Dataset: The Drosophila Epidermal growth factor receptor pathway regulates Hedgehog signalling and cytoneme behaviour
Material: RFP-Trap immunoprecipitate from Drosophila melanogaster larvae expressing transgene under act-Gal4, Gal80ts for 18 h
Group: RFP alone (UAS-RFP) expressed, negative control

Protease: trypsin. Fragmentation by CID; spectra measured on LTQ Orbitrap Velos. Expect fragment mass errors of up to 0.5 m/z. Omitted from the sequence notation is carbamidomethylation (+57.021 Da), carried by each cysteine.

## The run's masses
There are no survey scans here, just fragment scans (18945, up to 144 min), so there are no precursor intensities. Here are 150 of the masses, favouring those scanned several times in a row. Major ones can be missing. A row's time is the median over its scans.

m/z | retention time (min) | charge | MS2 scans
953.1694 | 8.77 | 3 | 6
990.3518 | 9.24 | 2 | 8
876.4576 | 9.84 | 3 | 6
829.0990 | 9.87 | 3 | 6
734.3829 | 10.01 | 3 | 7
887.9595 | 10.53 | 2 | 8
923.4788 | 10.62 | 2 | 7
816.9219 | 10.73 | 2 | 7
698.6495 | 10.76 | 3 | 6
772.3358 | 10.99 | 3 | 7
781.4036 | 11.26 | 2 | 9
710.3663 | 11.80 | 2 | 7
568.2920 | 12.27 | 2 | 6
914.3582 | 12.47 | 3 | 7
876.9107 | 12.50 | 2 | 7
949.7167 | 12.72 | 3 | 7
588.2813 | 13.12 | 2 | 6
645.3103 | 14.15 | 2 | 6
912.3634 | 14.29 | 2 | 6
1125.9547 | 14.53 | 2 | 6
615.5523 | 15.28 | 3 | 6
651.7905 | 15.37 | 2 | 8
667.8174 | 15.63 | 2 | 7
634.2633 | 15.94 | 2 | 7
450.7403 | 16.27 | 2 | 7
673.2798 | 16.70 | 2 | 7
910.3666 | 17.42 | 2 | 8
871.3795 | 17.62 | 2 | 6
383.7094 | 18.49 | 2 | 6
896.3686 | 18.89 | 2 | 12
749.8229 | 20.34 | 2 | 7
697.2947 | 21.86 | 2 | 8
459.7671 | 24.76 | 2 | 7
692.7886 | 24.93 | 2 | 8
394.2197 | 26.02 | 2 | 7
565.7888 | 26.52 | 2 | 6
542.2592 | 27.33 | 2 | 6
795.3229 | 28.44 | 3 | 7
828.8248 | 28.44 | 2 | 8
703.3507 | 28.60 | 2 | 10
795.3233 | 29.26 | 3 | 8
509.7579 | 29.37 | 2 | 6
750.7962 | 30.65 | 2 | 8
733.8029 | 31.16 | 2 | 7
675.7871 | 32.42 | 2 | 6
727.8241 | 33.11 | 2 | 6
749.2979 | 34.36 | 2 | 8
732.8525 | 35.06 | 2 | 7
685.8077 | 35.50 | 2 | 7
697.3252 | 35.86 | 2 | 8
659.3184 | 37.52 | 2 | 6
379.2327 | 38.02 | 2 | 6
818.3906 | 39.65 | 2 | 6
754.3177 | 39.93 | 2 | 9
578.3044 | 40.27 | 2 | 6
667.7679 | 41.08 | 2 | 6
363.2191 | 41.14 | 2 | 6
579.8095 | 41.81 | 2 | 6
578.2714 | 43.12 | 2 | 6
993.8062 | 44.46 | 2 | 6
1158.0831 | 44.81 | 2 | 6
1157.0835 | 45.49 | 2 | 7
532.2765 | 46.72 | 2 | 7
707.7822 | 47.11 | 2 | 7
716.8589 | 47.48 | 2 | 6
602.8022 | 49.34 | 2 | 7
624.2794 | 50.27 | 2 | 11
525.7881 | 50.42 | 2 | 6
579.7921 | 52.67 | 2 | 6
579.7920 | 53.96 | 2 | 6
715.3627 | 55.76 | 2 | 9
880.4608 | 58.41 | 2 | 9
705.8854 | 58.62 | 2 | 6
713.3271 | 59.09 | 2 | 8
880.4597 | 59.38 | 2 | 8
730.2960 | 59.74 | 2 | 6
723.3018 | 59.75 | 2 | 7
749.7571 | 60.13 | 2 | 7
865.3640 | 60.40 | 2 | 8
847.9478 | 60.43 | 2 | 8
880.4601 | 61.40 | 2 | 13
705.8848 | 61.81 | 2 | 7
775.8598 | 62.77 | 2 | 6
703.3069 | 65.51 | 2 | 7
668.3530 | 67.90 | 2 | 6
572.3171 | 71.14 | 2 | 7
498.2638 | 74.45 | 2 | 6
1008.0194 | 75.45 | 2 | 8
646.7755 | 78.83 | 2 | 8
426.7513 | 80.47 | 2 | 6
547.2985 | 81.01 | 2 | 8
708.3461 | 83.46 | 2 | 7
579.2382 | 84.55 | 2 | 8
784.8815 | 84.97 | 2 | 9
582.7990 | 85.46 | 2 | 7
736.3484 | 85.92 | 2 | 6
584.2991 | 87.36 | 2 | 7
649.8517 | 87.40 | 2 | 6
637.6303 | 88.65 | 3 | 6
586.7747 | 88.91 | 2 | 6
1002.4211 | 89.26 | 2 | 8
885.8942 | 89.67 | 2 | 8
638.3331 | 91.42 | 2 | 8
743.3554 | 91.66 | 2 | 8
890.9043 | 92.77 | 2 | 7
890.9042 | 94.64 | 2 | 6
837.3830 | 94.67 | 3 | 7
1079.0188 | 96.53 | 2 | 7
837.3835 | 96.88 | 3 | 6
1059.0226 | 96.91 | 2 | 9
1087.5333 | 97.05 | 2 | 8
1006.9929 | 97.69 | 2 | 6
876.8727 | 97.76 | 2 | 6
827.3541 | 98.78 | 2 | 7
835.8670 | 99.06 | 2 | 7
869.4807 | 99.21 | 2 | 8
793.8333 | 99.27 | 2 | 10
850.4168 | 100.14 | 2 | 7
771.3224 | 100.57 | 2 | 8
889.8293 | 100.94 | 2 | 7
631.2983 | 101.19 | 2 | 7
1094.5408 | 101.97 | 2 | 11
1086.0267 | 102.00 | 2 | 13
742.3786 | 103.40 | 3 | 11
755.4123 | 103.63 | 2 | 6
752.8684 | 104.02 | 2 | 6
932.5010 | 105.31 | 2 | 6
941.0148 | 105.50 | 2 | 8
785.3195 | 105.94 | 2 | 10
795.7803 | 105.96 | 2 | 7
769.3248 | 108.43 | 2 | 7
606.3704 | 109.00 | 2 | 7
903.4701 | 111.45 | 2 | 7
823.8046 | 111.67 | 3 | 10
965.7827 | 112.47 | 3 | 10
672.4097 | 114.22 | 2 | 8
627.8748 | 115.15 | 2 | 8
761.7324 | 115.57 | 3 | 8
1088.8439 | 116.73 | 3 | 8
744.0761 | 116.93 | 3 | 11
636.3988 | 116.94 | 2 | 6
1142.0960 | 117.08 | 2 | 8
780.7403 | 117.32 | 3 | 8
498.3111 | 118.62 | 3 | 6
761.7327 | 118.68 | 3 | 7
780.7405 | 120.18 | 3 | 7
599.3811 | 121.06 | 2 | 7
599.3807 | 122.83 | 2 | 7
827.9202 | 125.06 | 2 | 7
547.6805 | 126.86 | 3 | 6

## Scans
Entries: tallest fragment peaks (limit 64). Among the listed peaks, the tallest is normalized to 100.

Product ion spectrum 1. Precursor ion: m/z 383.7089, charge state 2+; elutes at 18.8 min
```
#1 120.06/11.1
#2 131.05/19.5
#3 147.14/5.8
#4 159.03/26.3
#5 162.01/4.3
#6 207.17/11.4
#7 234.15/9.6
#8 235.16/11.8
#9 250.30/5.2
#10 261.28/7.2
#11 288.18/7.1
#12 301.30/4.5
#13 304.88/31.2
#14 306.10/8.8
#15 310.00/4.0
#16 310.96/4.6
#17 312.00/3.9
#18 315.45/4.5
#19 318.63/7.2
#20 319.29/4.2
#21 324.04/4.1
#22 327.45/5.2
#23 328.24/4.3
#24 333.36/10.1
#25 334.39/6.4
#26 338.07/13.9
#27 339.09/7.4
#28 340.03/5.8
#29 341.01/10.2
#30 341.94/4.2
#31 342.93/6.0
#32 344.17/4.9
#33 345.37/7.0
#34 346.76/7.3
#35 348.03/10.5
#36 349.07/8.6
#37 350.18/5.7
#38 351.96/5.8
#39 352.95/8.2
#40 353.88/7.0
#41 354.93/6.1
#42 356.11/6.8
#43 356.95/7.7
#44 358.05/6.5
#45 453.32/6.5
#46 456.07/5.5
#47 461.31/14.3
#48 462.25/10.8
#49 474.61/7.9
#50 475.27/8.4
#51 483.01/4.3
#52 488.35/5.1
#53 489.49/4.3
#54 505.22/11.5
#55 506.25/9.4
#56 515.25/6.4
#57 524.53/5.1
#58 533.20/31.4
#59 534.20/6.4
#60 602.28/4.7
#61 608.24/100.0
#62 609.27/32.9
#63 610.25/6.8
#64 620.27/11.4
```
Fragment assignments: 147.14: y1 +K; 234.15: y2 +S; 461.31: y4 +QV; 608.24: y5 +F; 304.88: y5²⁺; 159.03: b2 +SA; 306.10: b3 +F; 533.20: b5 +QV; 620.27: b6 +S; 288.18: b3-H2O; 515.25: b5-H2O; 602.28: b6-H2O; 131.05: a2; 505.22: a5; 120.06: immonium F; 534.20: b5 13C; 609.27: y5 13C
Call: SAFQVSK
Chance of being right: 0.99
Also possible: none in contention
Source protein: Pyruvate kinase (Pyk, O62619)

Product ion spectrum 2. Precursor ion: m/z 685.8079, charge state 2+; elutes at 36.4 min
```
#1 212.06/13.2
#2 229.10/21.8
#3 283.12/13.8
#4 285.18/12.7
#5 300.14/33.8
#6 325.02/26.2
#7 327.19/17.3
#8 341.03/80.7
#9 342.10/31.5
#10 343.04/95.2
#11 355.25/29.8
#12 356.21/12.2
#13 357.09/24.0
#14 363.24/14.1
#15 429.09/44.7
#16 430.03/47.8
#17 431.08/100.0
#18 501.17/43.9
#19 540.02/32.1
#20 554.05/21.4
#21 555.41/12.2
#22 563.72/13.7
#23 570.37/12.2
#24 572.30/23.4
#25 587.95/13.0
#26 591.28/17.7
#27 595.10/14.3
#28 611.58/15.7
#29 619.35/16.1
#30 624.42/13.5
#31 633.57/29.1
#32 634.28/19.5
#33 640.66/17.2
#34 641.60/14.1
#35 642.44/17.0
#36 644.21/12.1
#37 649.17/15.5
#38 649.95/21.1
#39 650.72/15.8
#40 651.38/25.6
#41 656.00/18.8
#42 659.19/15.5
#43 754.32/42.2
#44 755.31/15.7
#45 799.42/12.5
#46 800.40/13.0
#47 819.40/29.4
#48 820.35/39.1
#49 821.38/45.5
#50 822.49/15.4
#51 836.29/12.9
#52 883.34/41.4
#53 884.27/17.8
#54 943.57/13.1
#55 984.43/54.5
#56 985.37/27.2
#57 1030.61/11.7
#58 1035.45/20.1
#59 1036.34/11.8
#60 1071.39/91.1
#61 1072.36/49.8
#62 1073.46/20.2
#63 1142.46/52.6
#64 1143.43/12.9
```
Fragment assignments: 363.24: y3 +TDK; 591.28: y5 +DL; 754.32: y6 +Y; 883.34: y7 +E; 984.43: y8 +T; 1071.39: y9 +S; 1142.46: y10 +A; 229.10: b2 +NN; 300.14: b3 +A; 212.06: b2-NH3; 283.12: b3-NH3; 755.31: y6 13C; 884.27: y7 13C; 985.37: y8 13C; 1072.36: y9 13C; 1143.43: y10 13C
Call: NNASTEYDLTDK
Chance of being right: 0.99
Also possible: none in contention
Source protein: Large ribosomal subunit protein uL3 (RpL3, O16797)

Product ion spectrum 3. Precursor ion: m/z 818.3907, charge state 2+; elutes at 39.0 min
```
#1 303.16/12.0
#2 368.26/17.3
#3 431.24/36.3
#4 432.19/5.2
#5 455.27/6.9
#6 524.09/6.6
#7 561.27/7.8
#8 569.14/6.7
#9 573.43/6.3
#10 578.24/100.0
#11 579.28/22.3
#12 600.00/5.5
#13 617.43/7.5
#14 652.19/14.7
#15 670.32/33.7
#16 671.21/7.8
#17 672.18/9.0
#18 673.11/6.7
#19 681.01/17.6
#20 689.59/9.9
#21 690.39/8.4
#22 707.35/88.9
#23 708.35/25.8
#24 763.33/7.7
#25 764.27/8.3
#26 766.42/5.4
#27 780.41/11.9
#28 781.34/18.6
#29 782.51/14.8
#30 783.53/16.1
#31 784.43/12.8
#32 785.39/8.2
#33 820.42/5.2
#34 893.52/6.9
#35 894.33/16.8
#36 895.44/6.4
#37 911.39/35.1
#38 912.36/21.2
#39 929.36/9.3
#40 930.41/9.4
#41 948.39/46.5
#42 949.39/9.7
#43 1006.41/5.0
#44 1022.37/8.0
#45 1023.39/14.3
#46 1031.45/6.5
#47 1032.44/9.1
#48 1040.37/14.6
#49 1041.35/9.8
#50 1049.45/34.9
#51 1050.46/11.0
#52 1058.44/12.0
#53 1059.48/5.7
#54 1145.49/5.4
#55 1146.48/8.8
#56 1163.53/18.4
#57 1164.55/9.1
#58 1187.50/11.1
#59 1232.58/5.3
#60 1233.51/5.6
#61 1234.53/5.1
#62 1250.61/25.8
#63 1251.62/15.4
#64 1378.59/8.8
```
Fragment assignments: 303.16: y2 +QR; 431.24: y3 +Q; 578.24: y4 +F; 707.35: y5 +E; 820.42: y6 +L; 948.39: y7 +Q; 1049.45: y8 +T; 1163.53: y9 +N; 1250.61: y10 +S; 1378.59: y11 +Q; 929.36: b8; 1058.44: b9 +E; 561.27: y4-NH3; 930.41: y7-H2O; 1031.45: y8-H2O; 1032.44: y8-NH3; 1145.49: y9-H2O; 1146.48: y9-NH3; 573.43: y9-H2O²⁺; 1232.58: y10-H2O; 1233.51: y10-NH3; 368.26: b3-H2O; 455.27: b4-H2O; 569.14: b5-H2O; 670.32: b6-H2O; 911.39: b8-H2O; 1040.37: b9-H2O; 1187.50: b10-H2O; 432.19: y3 13C; 579.28: y4 13C; 708.35: y5 13C; 949.39: y7 13C; 1041.35: b9-H2O 13C; 1050.46: y8 13C; 1059.48: b9 13C; 1164.55: y9 13C; 1234.53: y10-NH3 13C; 1251.62: y10 13C
Call: EQQSNTQLEFQQR
Chance of being right: 0.99
Also possible: none in contention
Source protein: Eukaryotic translation initiation factor 5B (eIF5B, Q9NJH7)

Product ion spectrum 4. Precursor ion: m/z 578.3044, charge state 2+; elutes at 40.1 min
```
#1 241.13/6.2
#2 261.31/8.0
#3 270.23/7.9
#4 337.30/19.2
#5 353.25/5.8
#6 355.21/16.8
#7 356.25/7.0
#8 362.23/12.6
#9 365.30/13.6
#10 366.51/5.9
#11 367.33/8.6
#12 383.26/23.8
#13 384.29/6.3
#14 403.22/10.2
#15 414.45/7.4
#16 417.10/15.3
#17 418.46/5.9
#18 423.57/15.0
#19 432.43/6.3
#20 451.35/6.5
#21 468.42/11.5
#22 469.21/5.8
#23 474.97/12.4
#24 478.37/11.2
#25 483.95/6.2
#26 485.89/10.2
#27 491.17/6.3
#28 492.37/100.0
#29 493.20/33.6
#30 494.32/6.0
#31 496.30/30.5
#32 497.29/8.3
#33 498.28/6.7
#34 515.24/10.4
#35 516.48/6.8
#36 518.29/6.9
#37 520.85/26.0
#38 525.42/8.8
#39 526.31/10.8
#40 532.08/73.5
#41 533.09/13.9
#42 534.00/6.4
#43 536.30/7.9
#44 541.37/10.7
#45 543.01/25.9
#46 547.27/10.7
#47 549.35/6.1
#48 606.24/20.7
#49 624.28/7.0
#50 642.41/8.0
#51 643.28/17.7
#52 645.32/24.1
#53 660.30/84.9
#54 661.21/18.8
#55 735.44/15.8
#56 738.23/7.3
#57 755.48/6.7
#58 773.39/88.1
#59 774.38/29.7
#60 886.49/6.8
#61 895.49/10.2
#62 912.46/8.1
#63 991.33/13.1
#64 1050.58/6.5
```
Fragment assignments: 261.31: y2 +NK; 417.10: y4 +GV; 532.08: y5 +D; 660.30: y6 +Q; 773.39: y7 +L; 886.49: y8 +I; 492.37: y9²⁺ +P; 520.85: y10²⁺ +G; 270.23: b3 +DGP; 383.26: b4 +I; 496.30: b5 +L; 624.28: b6 +Q; 895.49: b9 +DGV; 515.24: y5-NH3; 643.28: y6-NH3; 755.48: y7-H2O; 365.30: b4-H2O; 478.37: b5-H2O; 606.24: b6-H2O; 991.33: b10-H2O; 355.21: a4; 384.29: b4 13C; 497.29: b5 13C; 533.09: y5 13C; 661.21: y6 13C; 774.38: y7 13C
Call: DGPILQDGVNK
Chance of being right: 0.99
Also possible: none in contention
Source protein: Succinate dehydrogenase [ubiquinone] flavoprotein subunit, mitochondrial (SdhA, Q94523)

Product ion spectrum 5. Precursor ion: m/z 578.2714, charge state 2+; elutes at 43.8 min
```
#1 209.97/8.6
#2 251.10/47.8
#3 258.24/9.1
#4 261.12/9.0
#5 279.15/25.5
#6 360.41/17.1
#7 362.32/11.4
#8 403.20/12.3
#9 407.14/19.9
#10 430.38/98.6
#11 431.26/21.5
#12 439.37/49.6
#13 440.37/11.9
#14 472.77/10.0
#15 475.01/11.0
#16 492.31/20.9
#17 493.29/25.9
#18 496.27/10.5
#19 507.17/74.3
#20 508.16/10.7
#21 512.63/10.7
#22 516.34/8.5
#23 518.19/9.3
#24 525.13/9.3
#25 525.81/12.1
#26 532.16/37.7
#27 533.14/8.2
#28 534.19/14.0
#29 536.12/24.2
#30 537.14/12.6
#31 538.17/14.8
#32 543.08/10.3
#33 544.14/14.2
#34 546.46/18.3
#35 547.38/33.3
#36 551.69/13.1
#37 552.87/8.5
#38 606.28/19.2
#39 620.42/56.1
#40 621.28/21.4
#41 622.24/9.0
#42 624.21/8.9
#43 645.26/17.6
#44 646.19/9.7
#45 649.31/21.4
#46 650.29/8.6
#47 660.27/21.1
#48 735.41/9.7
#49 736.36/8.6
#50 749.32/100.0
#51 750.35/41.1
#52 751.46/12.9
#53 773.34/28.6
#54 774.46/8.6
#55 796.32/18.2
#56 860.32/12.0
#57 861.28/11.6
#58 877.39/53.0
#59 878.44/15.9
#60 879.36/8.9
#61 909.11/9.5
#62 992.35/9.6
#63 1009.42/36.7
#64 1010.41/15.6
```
Fragment assignments: 507.17: y4; 620.42: y5 +L; 749.32: y6 +E; 877.39: y7 +Q; 439.37: y7²⁺; 279.15: b2 +DY; 407.14: b3 +Q; 536.12: b4 +E; 649.31: b5 +L; 796.32: b6 +M[Oxidation]; 1009.42: b8 +NV; 261.12: b2-H2O; 518.19: b4-H2O; 992.35: b8-NH3; 251.10: a2; 508.16: y4 13C; 621.28: y5 13C; 650.29: b5 13C; 750.35: y6 13C; 878.44: y7 13C; 1010.41: b8 13C
Call: DYQELM[Oxidation]NVK
Chance of being right: 0.99
Also possible: none in contention
Source protein: Keratin, type II cytoskeletal 2 epidermal (KRT2, P35908, Homo sapiens) (or a close relative), a common contaminant

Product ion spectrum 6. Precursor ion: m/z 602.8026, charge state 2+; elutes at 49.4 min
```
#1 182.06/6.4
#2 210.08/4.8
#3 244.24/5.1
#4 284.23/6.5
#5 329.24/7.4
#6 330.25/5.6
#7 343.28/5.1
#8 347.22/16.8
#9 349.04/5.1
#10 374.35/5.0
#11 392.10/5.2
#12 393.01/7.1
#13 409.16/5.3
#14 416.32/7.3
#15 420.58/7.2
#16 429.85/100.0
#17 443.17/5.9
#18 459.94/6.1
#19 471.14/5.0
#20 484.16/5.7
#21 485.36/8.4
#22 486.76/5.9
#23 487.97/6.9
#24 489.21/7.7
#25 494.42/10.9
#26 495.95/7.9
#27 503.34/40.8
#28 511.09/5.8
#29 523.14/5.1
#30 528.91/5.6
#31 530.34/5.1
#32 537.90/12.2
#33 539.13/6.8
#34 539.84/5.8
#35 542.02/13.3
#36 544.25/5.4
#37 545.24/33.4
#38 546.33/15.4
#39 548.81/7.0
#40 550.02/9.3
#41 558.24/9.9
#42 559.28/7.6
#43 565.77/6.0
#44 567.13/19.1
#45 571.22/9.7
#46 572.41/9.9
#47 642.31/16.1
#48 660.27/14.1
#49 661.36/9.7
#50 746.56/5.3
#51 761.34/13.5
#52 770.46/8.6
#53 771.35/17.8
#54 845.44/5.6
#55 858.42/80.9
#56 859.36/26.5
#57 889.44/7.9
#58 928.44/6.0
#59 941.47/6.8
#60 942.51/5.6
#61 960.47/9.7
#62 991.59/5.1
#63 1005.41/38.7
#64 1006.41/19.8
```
Fragment assignments: 416.32: y3 +QIR; 761.34: y6 +TDE; 858.42: y7 +P; 429.85: y7²⁺; 1005.41: y8 +F; 503.34: y8²⁺; 347.22: b3 +QAF; 494.42: y8-H2O²⁺; 182.06: b2-H2O; 329.24: b3-H2O; 771.35: b7-H2O; 545.24: y4 or b5; 642.31: y5-H2O or b6-H2O; 660.27: y5 or b6; 859.36: y7 13C; 1006.41: y8 13C
Call: QAFPTDEQIR
Chance of being right: 0.99
Also possible: none in contention
Source protein: Protein DEK (Dek, Q8T0D3)

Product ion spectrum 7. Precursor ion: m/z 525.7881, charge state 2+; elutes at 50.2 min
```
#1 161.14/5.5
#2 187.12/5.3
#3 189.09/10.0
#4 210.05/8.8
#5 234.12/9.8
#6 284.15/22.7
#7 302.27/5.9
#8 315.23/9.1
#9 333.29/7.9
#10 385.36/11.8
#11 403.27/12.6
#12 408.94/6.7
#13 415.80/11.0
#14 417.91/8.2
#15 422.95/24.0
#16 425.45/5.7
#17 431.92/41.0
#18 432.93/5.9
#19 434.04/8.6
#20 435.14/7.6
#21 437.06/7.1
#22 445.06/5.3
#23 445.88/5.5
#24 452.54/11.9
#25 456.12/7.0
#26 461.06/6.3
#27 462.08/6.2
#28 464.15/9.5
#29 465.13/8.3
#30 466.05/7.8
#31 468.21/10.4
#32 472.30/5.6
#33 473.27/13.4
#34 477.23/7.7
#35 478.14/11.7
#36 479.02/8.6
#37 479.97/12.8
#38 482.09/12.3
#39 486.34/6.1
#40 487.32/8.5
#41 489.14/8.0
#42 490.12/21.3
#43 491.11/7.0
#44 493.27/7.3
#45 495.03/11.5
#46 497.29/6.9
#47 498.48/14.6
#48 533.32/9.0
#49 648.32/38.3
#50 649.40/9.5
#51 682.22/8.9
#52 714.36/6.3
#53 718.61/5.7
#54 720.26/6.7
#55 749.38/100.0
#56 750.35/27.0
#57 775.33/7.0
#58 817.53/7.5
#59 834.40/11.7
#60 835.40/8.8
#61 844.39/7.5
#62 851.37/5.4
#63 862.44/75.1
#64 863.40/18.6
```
Fragment assignments: 234.12: y2 +SK; 333.29: y3 +V; 533.32: y5 +SL; 648.32: y6 +D; 749.38: y7 +T; 862.44: y8 +L; 431.92: y8²⁺; 189.09: b2 +ST; 302.27: b3 +L; 403.27: b4 +T; 817.53: b8; 844.39: y8-H2O; 284.15: b3-H2O; 161.14: a2; 649.40: y6 13C; 750.35: y7 13C; 863.40: y8 13C
Call: STLTDSLVSK
Chance of being right: 0.99
Also possible: none in contention
Source protein: Eukaryotic translation elongation factor 2 (eEF2, P13060)

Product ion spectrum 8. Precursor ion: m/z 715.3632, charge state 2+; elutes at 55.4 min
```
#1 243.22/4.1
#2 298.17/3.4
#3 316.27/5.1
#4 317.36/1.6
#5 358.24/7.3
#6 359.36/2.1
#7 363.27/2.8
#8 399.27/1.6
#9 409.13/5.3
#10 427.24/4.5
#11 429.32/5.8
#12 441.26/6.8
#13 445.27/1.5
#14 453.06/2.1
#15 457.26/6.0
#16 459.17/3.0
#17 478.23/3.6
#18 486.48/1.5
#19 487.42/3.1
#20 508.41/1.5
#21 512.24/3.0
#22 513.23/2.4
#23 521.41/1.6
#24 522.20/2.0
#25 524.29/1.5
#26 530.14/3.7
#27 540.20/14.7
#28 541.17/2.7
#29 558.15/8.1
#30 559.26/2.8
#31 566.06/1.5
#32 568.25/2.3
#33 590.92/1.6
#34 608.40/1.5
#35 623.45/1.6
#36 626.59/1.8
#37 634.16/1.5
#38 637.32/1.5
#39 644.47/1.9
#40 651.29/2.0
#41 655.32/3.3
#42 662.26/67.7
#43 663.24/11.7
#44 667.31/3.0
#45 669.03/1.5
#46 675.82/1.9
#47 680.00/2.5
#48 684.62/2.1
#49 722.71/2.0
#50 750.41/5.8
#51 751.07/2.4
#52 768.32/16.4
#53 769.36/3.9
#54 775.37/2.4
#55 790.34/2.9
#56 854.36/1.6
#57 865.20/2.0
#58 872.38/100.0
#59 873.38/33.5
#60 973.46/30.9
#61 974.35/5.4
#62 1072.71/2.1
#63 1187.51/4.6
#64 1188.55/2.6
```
Fragment assignments: 363.27: y3 +STR; 478.23: y4 +D; 662.26: y6 +PS; 775.37: y7 +I; 872.38: y8 +P; 973.46: y9 +T; 1187.51: y11 +DV; 243.22: b2 +IE; 358.24: b3 +D; 457.26: b4 +V; 558.15: b5 +T; 655.32: b6 +P; 768.32: b7 +I; 540.20: b5-H2O; 637.32: b6-H2O; 750.41: b7-H2O; 429.32: a4; 359.36: b3 13C; 559.26: b5 13C; 663.24: y6 13C; 769.36: b7 13C; 873.38: y8 13C; 974.35: y9 13C; 1188.55: y11 13C
Call: IEDVTPIPSDSTR
Chance of being right: 0.99
Also possible: none in contention
Source protein: Small ribosomal subunit protein uS11A (RpS14a, C0HKA0)

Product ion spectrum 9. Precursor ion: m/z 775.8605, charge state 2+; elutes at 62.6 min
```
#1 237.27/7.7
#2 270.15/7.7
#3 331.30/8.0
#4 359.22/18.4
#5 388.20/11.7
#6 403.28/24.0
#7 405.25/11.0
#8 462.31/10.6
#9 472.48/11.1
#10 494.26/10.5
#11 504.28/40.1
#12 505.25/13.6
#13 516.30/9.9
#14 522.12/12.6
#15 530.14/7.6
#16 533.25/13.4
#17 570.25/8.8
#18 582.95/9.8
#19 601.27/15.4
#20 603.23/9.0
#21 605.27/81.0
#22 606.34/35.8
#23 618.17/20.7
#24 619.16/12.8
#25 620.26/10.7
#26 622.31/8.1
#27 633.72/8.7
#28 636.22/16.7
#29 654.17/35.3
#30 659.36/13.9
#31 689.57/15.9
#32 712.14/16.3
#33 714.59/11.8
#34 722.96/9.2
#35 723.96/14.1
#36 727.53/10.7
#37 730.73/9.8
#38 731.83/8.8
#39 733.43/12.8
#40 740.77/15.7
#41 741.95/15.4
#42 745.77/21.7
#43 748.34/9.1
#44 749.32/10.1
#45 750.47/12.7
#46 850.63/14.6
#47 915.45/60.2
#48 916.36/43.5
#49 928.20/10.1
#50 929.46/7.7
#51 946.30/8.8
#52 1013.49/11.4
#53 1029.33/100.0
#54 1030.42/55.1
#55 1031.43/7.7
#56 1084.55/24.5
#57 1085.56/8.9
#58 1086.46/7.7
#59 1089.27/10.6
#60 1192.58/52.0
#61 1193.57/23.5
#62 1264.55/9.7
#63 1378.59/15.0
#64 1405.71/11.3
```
Fragment assignments: 403.28: y4; 504.28: y5 +T; 605.27: y6 +T; 915.45: y8 +FY; 1192.58: y10 +YN; 1378.59: y12 +DA; 359.22: b4; 522.12: b5 +Y; 636.22: b6 +N; 946.30: b8 +FY; 270.15: b3-H2O; 618.17: b6-H2O; 929.46: b8-NH3; 494.26: a5; 1029.33: y9 or b9-H2O; 505.25: y5 13C; 606.34: y6 13C; 916.36: y8 13C; 1193.57: y10 13C
Call: ATDAYNFYTTGQAK
Chance of being right: 0.99
Also possible: none in contention
Source protein: Protein clueless (clu, A1ZAB5)

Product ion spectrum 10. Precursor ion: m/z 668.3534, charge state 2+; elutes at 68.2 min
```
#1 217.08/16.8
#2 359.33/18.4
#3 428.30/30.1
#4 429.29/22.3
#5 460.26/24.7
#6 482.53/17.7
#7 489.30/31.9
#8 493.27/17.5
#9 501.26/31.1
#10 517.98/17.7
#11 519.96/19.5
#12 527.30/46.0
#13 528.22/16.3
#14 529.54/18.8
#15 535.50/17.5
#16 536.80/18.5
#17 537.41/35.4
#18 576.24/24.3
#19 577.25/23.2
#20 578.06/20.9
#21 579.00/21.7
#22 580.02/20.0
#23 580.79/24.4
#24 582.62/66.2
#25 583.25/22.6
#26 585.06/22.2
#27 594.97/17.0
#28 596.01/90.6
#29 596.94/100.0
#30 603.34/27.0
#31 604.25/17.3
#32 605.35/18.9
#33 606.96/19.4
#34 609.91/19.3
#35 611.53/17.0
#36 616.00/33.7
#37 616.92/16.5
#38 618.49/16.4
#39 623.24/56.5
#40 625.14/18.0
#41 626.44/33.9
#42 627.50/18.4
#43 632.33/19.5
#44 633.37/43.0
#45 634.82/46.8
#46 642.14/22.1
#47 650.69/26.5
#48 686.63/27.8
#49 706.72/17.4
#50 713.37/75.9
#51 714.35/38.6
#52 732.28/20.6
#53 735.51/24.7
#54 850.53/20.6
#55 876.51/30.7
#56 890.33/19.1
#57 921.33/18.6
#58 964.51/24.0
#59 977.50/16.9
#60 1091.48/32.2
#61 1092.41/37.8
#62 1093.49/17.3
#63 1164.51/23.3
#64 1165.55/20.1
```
Fragment assignments: 428.30: y4; 527.30: y5 +V; 626.44: y6 +V; 713.37: y7 +S; 876.51: y8 +Y; 977.50: y9 +T; 489.30: y9²⁺; 1091.48: y10 +N; 359.33: b3 +IMN; 460.26: b4 +T; 623.24: b5 +Y; 1092.41: b10; 605.35: b5-H2O; 890.33: b8-H2O; 217.08: a2; 528.22: y5 13C; 627.50: y6 13C; 714.35: y7 13C; 1093.49: b10 13C
Call: IMNTYSVVPSPK
Chance of being right: 0.99
Also possible: none in contention
Source protein: Tubulin beta-1 chain (betaTub56D, Q24560) (or a close relative)

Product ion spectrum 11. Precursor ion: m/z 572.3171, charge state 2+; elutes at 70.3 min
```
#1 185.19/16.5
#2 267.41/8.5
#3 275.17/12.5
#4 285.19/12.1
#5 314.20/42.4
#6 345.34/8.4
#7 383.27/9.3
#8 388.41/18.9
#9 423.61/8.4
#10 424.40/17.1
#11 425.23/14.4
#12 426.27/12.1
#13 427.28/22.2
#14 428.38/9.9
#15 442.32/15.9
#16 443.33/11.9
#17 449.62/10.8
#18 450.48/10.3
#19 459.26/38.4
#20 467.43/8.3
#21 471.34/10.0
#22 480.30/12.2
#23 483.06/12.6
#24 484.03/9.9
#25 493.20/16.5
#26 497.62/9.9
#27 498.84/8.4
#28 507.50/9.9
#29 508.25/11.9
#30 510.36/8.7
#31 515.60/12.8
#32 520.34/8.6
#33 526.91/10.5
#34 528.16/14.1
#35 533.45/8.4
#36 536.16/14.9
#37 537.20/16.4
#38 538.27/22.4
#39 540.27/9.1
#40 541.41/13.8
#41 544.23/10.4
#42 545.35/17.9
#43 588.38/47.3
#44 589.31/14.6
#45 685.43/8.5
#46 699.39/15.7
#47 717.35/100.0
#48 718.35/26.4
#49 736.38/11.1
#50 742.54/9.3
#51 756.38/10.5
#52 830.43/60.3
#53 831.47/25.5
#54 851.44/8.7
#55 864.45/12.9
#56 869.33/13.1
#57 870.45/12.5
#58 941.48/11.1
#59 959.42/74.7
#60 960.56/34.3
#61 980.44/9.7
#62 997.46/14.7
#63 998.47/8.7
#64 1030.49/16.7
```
Fragment assignments: 275.17: y2 +QK; 388.41: y3 +L; 459.26: y4 +A; 588.38: y5 +E; 717.35: y6 +E; 830.43: y7 +L; 959.42: y8 +E; 480.30: y8²⁺; 1030.49: y9 +A; 185.19: b2 +LA; 314.20: b3 +E; 427.28: b4 +L; 685.43: b6 +EE; 756.38: b7 +A; 869.33: b8 +L; 997.46: b9 +Q; 699.39: y6-H2O; 941.48: y8-H2O; 538.27: b5-H2O; 851.44: b8-H2O; 980.44: b9-NH3; 589.31: y5 13C; 718.35: y6 13C; 831.47: y7 13C; 960.56: y8 13C; 998.47: b9 13C
Call: LAELEEALQK
Chance of being right: 0.99
Also possible: none in contention
Source protein: Keratin, type II cytoskeletal 5 (KRT5, P13647, Homo sapiens) (or a close relative), a common contaminant

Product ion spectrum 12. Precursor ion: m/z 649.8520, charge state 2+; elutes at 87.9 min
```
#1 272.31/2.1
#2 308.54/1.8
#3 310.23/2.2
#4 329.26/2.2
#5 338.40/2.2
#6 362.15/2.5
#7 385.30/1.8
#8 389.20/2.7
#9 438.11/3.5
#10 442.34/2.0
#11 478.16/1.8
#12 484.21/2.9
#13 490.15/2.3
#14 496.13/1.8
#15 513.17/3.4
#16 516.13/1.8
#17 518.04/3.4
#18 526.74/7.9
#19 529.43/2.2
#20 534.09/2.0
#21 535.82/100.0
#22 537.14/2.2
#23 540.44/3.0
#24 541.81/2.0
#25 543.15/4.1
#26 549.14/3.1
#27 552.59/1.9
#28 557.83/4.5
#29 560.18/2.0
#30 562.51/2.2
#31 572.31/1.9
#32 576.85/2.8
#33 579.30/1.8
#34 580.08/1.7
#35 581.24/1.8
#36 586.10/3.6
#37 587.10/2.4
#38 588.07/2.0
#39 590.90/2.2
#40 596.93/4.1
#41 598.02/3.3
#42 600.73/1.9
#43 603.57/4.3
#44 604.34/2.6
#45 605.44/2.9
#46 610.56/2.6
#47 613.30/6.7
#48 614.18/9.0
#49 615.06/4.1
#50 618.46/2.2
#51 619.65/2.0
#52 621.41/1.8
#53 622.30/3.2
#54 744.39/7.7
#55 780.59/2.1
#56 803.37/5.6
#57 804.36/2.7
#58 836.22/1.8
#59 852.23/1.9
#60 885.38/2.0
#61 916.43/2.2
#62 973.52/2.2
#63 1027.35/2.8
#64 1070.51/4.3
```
Fragment assignments: 803.37: y7; 916.43: y8 +L; 973.52: y9 +G; 1070.51: y10 +P; 535.82: y10²⁺; 1027.35: b10; 804.36: y7 13C
Call: DIPGLTDTTIPR
Chance of being right: 0.99
Also possible: none in contention
Source protein: Small ribosomal subunit protein eS6 (RpS6, P29327)

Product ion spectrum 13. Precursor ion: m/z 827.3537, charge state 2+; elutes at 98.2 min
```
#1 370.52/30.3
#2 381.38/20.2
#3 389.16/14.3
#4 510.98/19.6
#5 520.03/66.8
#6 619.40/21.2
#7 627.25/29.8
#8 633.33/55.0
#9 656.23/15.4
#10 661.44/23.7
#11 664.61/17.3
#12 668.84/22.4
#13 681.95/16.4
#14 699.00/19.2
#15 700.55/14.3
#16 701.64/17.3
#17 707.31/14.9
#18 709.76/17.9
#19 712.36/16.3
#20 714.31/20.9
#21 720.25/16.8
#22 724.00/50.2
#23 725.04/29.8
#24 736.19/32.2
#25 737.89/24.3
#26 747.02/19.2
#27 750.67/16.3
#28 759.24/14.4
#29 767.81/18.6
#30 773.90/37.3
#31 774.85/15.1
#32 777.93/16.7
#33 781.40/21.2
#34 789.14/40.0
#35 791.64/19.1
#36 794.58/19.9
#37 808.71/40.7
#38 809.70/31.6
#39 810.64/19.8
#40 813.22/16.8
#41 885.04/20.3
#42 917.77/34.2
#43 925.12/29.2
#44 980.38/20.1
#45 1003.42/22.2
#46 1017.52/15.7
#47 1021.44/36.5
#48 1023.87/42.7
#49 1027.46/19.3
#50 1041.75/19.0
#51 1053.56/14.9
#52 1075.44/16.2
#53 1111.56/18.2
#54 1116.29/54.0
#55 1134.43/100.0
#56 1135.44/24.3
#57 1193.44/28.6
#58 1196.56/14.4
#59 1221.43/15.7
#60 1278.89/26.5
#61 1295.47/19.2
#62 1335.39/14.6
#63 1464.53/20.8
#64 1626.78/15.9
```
Fragment assignments: 520.03: y5; 633.33: y6 +I; 1193.44: y11; 1335.39: y13 +AA; 619.40: b7; 1021.44: b10 +ECL; 1134.43: b11 +I; 1221.43: b12 +S; 1464.53: b14 +GW; 1017.52: y9-H2O; 1003.42: b10-H2O; 1135.44: b11 13C
Call: SCAAAGTECLISGWGN
Chance of being right: 0.99
Also possible: none in contention
Source protein: Trypsin (P00761, Sus scrofa), a common contaminant

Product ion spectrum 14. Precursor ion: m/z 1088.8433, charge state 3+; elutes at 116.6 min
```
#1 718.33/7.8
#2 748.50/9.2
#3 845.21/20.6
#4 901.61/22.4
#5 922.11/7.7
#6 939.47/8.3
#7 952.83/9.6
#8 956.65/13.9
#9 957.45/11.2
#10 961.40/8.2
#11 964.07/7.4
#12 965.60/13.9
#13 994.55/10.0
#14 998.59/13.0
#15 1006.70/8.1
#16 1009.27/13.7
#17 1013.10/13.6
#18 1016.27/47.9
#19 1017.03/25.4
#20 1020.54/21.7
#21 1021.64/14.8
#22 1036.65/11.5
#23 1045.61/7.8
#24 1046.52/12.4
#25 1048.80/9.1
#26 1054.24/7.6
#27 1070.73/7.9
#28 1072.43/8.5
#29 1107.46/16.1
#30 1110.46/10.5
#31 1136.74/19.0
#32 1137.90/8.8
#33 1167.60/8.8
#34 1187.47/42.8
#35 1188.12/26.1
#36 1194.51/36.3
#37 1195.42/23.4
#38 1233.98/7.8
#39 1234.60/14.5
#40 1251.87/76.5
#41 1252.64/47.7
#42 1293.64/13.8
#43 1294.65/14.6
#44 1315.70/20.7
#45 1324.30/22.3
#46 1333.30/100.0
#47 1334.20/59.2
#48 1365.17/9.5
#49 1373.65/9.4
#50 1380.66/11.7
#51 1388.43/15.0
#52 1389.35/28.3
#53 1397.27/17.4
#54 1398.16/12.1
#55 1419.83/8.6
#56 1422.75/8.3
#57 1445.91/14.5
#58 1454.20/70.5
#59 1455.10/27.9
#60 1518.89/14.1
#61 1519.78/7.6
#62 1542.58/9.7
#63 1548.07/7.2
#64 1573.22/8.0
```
Fragment assignments: 748.50: y7; 1020.54: y10 +SGQ; 1107.46: y11 +S; 1194.51: y12 +S; 1293.64: y13 +V; 1422.75: y14 +E; 845.21: y16²⁺ +EH; 901.61: y17²⁺ +I; 965.60: y18²⁺ +Q; 1016.27: y19²⁺ +T; 1072.43: y20²⁺ +I; 1136.74: y21²⁺ +Q; 1187.47: y22²⁺ +T; 1251.87: y23²⁺ +E; 1333.30: y24²⁺ +Y; 1397.27: y25²⁺ +Q; 1454.20: y26²⁺ +N; 1518.89: y27²⁺ +E; 1013.10: y27³⁺; 1234.60: b10; 922.11: b15²⁺; 1070.73: b18-H2O²⁺; 1021.64: y10 13C; 1195.42: y12 13C
Call: DIENQYETQITQIEHEVSSSGQEVQSSAK
Chance of being right: 0.99
Also possible: none in contention
Source protein: Keratin, type I cytoskeletal 9 (KRT9, P35527, Homo sapiens) (or a close relative), a common contaminant

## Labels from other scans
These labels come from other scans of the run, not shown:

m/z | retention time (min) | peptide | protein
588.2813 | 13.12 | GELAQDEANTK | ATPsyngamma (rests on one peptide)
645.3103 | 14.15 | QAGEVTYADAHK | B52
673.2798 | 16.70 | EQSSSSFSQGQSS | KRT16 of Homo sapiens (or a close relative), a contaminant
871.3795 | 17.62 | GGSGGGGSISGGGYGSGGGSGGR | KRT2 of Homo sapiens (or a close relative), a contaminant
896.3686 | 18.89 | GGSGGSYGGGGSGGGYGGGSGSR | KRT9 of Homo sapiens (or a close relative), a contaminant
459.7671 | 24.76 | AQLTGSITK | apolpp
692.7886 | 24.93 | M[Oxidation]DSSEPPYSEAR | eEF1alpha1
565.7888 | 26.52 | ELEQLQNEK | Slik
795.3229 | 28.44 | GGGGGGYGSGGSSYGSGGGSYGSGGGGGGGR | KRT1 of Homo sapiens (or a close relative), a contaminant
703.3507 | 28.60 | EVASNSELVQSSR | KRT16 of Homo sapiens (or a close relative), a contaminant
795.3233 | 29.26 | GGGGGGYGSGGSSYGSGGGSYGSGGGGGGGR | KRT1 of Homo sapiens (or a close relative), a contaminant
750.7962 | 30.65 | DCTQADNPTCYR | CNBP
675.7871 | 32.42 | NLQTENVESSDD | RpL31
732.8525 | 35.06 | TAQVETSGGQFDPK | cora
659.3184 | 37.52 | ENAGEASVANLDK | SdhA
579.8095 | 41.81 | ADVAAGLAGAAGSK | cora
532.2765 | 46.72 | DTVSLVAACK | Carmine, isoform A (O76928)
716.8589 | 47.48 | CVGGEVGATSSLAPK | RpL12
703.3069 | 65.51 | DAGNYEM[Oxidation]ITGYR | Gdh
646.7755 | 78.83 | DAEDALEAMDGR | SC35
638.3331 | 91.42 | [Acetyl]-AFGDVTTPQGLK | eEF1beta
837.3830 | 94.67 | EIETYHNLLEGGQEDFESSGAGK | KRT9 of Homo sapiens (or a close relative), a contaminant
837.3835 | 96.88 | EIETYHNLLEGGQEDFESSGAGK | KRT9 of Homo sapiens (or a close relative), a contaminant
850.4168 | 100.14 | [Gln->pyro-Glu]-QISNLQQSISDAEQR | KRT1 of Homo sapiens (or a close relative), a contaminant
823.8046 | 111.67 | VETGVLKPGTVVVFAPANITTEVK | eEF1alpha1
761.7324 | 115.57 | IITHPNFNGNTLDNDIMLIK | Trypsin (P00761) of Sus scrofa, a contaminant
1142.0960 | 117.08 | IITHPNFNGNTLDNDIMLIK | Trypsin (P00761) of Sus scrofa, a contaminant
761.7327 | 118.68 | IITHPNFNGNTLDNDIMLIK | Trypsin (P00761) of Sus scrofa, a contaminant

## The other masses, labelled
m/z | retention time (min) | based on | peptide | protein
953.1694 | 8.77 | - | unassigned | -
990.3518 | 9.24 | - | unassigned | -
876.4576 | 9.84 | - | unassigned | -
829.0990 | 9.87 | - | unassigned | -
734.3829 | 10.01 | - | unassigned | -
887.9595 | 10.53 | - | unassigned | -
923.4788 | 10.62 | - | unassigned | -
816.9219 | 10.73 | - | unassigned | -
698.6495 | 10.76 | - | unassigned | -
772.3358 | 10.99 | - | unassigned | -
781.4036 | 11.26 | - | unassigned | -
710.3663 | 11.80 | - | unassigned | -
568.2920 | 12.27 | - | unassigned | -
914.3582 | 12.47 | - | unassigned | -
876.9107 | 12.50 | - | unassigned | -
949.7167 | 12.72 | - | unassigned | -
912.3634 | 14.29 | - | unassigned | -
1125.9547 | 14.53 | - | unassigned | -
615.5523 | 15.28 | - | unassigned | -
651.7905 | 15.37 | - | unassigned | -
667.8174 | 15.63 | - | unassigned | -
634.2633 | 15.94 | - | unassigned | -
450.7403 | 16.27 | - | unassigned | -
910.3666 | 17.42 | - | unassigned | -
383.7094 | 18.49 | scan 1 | SAFQVSK | Pyk
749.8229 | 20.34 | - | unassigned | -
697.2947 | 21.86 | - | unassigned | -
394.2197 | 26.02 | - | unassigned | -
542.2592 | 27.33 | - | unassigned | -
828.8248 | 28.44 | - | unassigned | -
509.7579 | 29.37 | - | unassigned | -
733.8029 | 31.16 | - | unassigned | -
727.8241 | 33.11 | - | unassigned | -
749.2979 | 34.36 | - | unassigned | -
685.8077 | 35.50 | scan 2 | NNASTEYDLTDK | RpL3
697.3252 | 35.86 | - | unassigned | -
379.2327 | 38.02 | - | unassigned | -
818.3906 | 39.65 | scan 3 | EQQSNTQLEFQQR | eIF5B
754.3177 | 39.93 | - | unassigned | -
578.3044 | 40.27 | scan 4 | DGPILQDGVNK | SdhA
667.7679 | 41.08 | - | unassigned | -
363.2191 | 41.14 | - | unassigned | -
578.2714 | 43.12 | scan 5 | DYQELM[Oxidation]NVK | KRT2 of Homo sapiens (or a close relative), a contaminant
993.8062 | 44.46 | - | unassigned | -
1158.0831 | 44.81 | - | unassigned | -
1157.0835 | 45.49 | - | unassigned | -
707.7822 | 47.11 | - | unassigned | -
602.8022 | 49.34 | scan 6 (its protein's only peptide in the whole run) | QAFPTDEQIR | Dek (rests on one peptide)
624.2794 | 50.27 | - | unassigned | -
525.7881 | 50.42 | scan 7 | STLTDSLVSK | eEF2
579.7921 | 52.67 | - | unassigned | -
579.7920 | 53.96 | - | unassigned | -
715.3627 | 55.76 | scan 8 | IEDVTPIPSDSTR | RpS14a
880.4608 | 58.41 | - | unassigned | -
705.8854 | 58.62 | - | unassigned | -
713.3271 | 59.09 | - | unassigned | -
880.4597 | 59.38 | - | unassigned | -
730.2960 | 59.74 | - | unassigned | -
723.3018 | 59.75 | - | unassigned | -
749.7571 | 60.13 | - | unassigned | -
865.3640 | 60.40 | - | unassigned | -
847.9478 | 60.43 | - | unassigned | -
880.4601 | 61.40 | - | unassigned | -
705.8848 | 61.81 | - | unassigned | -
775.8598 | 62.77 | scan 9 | ATDAYNFYTTGQAK | clu
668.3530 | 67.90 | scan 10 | IMNTYSVVPSPK | betaTub56D (or a close relative)
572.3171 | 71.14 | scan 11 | LAELEEALQK | KRT5 of Homo sapiens (or a close relative), a contaminant
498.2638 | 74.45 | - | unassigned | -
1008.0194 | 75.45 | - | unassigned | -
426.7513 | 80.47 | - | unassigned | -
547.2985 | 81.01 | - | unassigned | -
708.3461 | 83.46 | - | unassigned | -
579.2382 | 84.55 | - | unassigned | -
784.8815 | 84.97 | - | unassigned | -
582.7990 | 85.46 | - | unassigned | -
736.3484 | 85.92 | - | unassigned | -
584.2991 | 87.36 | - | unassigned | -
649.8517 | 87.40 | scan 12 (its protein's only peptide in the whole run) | DIPGLTDTTIPR | RpS6 (rests on one peptide)
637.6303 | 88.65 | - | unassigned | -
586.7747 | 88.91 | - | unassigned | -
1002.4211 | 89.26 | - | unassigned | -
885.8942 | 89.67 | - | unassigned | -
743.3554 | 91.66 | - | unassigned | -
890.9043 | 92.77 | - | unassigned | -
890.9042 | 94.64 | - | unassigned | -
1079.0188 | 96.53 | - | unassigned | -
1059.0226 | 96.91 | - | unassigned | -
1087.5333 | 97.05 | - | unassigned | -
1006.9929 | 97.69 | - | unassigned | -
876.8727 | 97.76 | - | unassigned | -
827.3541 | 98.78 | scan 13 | SCAAAGTECLISGWGN | Trypsin (P00761) of Sus scrofa, a contaminant
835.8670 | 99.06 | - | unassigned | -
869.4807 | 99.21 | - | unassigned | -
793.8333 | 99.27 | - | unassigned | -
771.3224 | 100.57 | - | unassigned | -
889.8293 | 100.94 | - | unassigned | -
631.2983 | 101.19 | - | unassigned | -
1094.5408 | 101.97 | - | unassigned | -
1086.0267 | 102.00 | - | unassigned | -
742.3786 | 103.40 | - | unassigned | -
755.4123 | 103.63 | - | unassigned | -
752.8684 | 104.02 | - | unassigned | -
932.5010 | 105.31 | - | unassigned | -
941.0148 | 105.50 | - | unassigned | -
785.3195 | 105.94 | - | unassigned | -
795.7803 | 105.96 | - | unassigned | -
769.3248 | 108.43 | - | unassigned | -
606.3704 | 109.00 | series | likely a PEG-type polymer or detergent, in a series 44.026 Da apart in neutral mass | -
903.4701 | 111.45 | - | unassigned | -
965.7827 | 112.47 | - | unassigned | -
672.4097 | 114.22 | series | likely a PEG-type polymer or detergent, in a series 44.026 Da apart in neutral mass | -
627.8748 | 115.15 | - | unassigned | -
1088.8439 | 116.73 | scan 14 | DIENQYETQITQIEHEVSSSGQEVQSSAK | KRT9 of Homo sapiens (or a close relative), a contaminant
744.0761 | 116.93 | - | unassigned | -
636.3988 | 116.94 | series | likely a PEG-type polymer or detergent, in a series 44.026 Da apart in neutral mass | -
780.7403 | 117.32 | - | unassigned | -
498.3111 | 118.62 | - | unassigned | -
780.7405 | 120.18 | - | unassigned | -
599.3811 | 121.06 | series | likely a PEG-type polymer or detergent, in a series 44.026 Da apart in neutral mass | -
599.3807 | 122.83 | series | likely a PEG-type polymer or detergent, in a series 44.026 Da apart in neutral mass | -
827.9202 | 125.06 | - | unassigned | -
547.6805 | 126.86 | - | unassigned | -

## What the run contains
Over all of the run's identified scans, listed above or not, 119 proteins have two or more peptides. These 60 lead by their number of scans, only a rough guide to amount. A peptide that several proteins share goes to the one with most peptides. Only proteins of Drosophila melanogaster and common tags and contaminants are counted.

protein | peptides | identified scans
Keratin, type II cytoskeletal 1 (KRT1, P04264, Homo sapiens), a common contaminant | 33 | 1053
Keratin, type I cytoskeletal 9 (KRT9, P35527, Homo sapiens), a common contaminant | 22 | 500
Keratin, type I cytoskeletal 10 (KRT10, P13645, Homo sapiens), a common contaminant | 17 | 456
Trypsin (P00761, Sus scrofa), a common contaminant | 8 | 401
Apolipophorins (apolpp, Q9V496) | 42 | 347
Glutamate dehydrogenase, mitochondrial (Gdh, P54385) | 13 | 290
Keratin, type II cytoskeletal 2 epidermal (KRT2, P35908, Homo sapiens), a common contaminant | 16 | 194
Elongation factor 1-alpha 1 (eEF1alpha1, P08736) | 11 | 189
Keratin, type II cytoskeletal 5 (KRT5, P13647, Homo sapiens), a common contaminant | 12 | 181
Catalase (Cat, P17336) | 7 | 167
Dehydrogenase/reductase 4 (Dhrs4, Q9VRJ4) | 6 | 135
Beta-galactosidase (lacZ, P00722, Escherichia coli) | 6 | 118
Protein 4.1 homolog (cora, Q9V8R9) | 17 | 107
Keratin, type I cytoskeletal 16 (KRT16, P08779, Homo sapiens), a common contaminant | 11 | 99
LD32469p (SC35, Q9V3T8) | 5 | 81
Carmine, isoform A (cm, O76928) | 5 | 75
Keratin, type II cytoskeletal 6A (KRT6A, P02538, Homo sapiens), a common contaminant | 8 | 70
Keratin, type I cytoskeletal 14 (KRT14, P02533, Homo sapiens), a common contaminant | 6 | 67
GM14349p (anon-WO0153538.36, Q9VAC1) | 3 | 61
Aspartate aminotransferase, cytoplasmic (Got1, Q8IHB4) | 5 | 60
ATP-binding cassette sub-family F member 1 (Dmel\CG1703, Q9VYW4) | 10 | 57
Tubulin beta-1 chain (betaTub56D, Q24560) | 6 | 56
AP-3 complex subunit beta (rb-RA, A0A0C5K8A6) | 11 | 55
L-lactate dehydrogenase (Ldh, Q95028) | 4 | 55
Eukaryotic translation initiation factor 5B (eIF5B, Q9NJH7) | 6 | 50
Cofilin/actin-depolymerizing factor homolog (tsr, P45594) | 5 | 46
Muscle LIM protein 1 (Mlp60A, P53777) | 3 | 41
Thioredoxin-2 (Trx2, Q9V429) | 3 | 40
Actin-5C (Act5C, P10987) (or a close relative) | 4 | 37
Probable enoyl-CoA hydratase, mitochondrial (Echs1, Q7JR58) | 4 | 36
Eukaryotic translation initiation factor 2 subunit 3 (eIF2gamma, Q24208) | 9 | 32
Eukaryotic translation initiation factor 2 subunit 1 (eIF2alpha, P41374) | 2 | 30
Albumin (ALB, P02769, Bos taurus), a common contaminant | 5 | 28
Protein clueless (clu, A1ZAB5) | 7 | 25
Nucleolar protein 56 (Nop56, Q95WY3) | 3 | 25
LD47970p (anon-WO0172774.58, Q9VTZ7) | 3 | 22
Large ribosomal subunit protein uL11 (RpL12, Q4V5X9) | 3 | 22
Tubulin alpha-3 chain (alphaTub84D, P06605) (or a close relative) | 4 | 20
Large ribosomal subunit protein uL3 (RpL3, O16797) | 3 | 19
CCHC-type zinc finger nucleic acid binding protein (CNBP, Q8T8R1) | 3 | 19
NHP2-like protein 1 homolog (hoip, Q9U3Z7) | 2 | 19
Signal recognition particle subunit SRP68 (Srp68, Q9VSS2) | 6 | 17
Chromodomain-helicase-DNA-binding protein Mi-2 homolog (Mi-2, O97159) | 4 | 17
Sterile20-like kinase, isoform B (Slik, Q9W179) | 4 | 17
CLIP domain-containing serine protease (CG11313, Q4V3X9) | 3 | 17
Glutathione peroxidase (CG12013, Q86NS7) | 3 | 17
Small ribosomal subunit protein uS11A (RpS14a, C0HKA0) | 2 | 17
Eukaryotic translation elongation factor 2 (eEF2, P13060) | 5 | 16
Glucose-6-phosphate isomerase (Pgi, P52029) | 3 | 16
Probable elongation factor 1-beta (eEF1beta, O96827) | 3 | 16
Pyruvate kinase (Pyk, O62619) | 3 | 14
Dihydrolipoyllysine-residue succinyltransferase component of 2-oxoglutarate dehydrogenase complex, mitochondrial (Dlst, Q9VGQ1) | 2 | 14
Cytoplasmic FMR1-interacting protein (Cyfip, Q9VF87) | 6 | 13
Serine-arginine protein 55 (B52, P26686) | 3 | 13
AP-3 complex subunit delta (g, P54362) | 3 | 12
Aspartate--tRNA ligase, cytoplasmic (AspRS, Q7K0E6) | 3 | 12
Small ribosomal subunit protein uS3 (RpS3, Q06559) | 4 | 11
Transcriptional regulator ATRX homolog (XNP, Q9GQN5) | 4 | 11
AP-2 complex subunit alpha (AP-2alpha, P91926) | 4 | 11
Large ribosomal subunit protein uL10 (RpLP0, P19889) | 2 | 11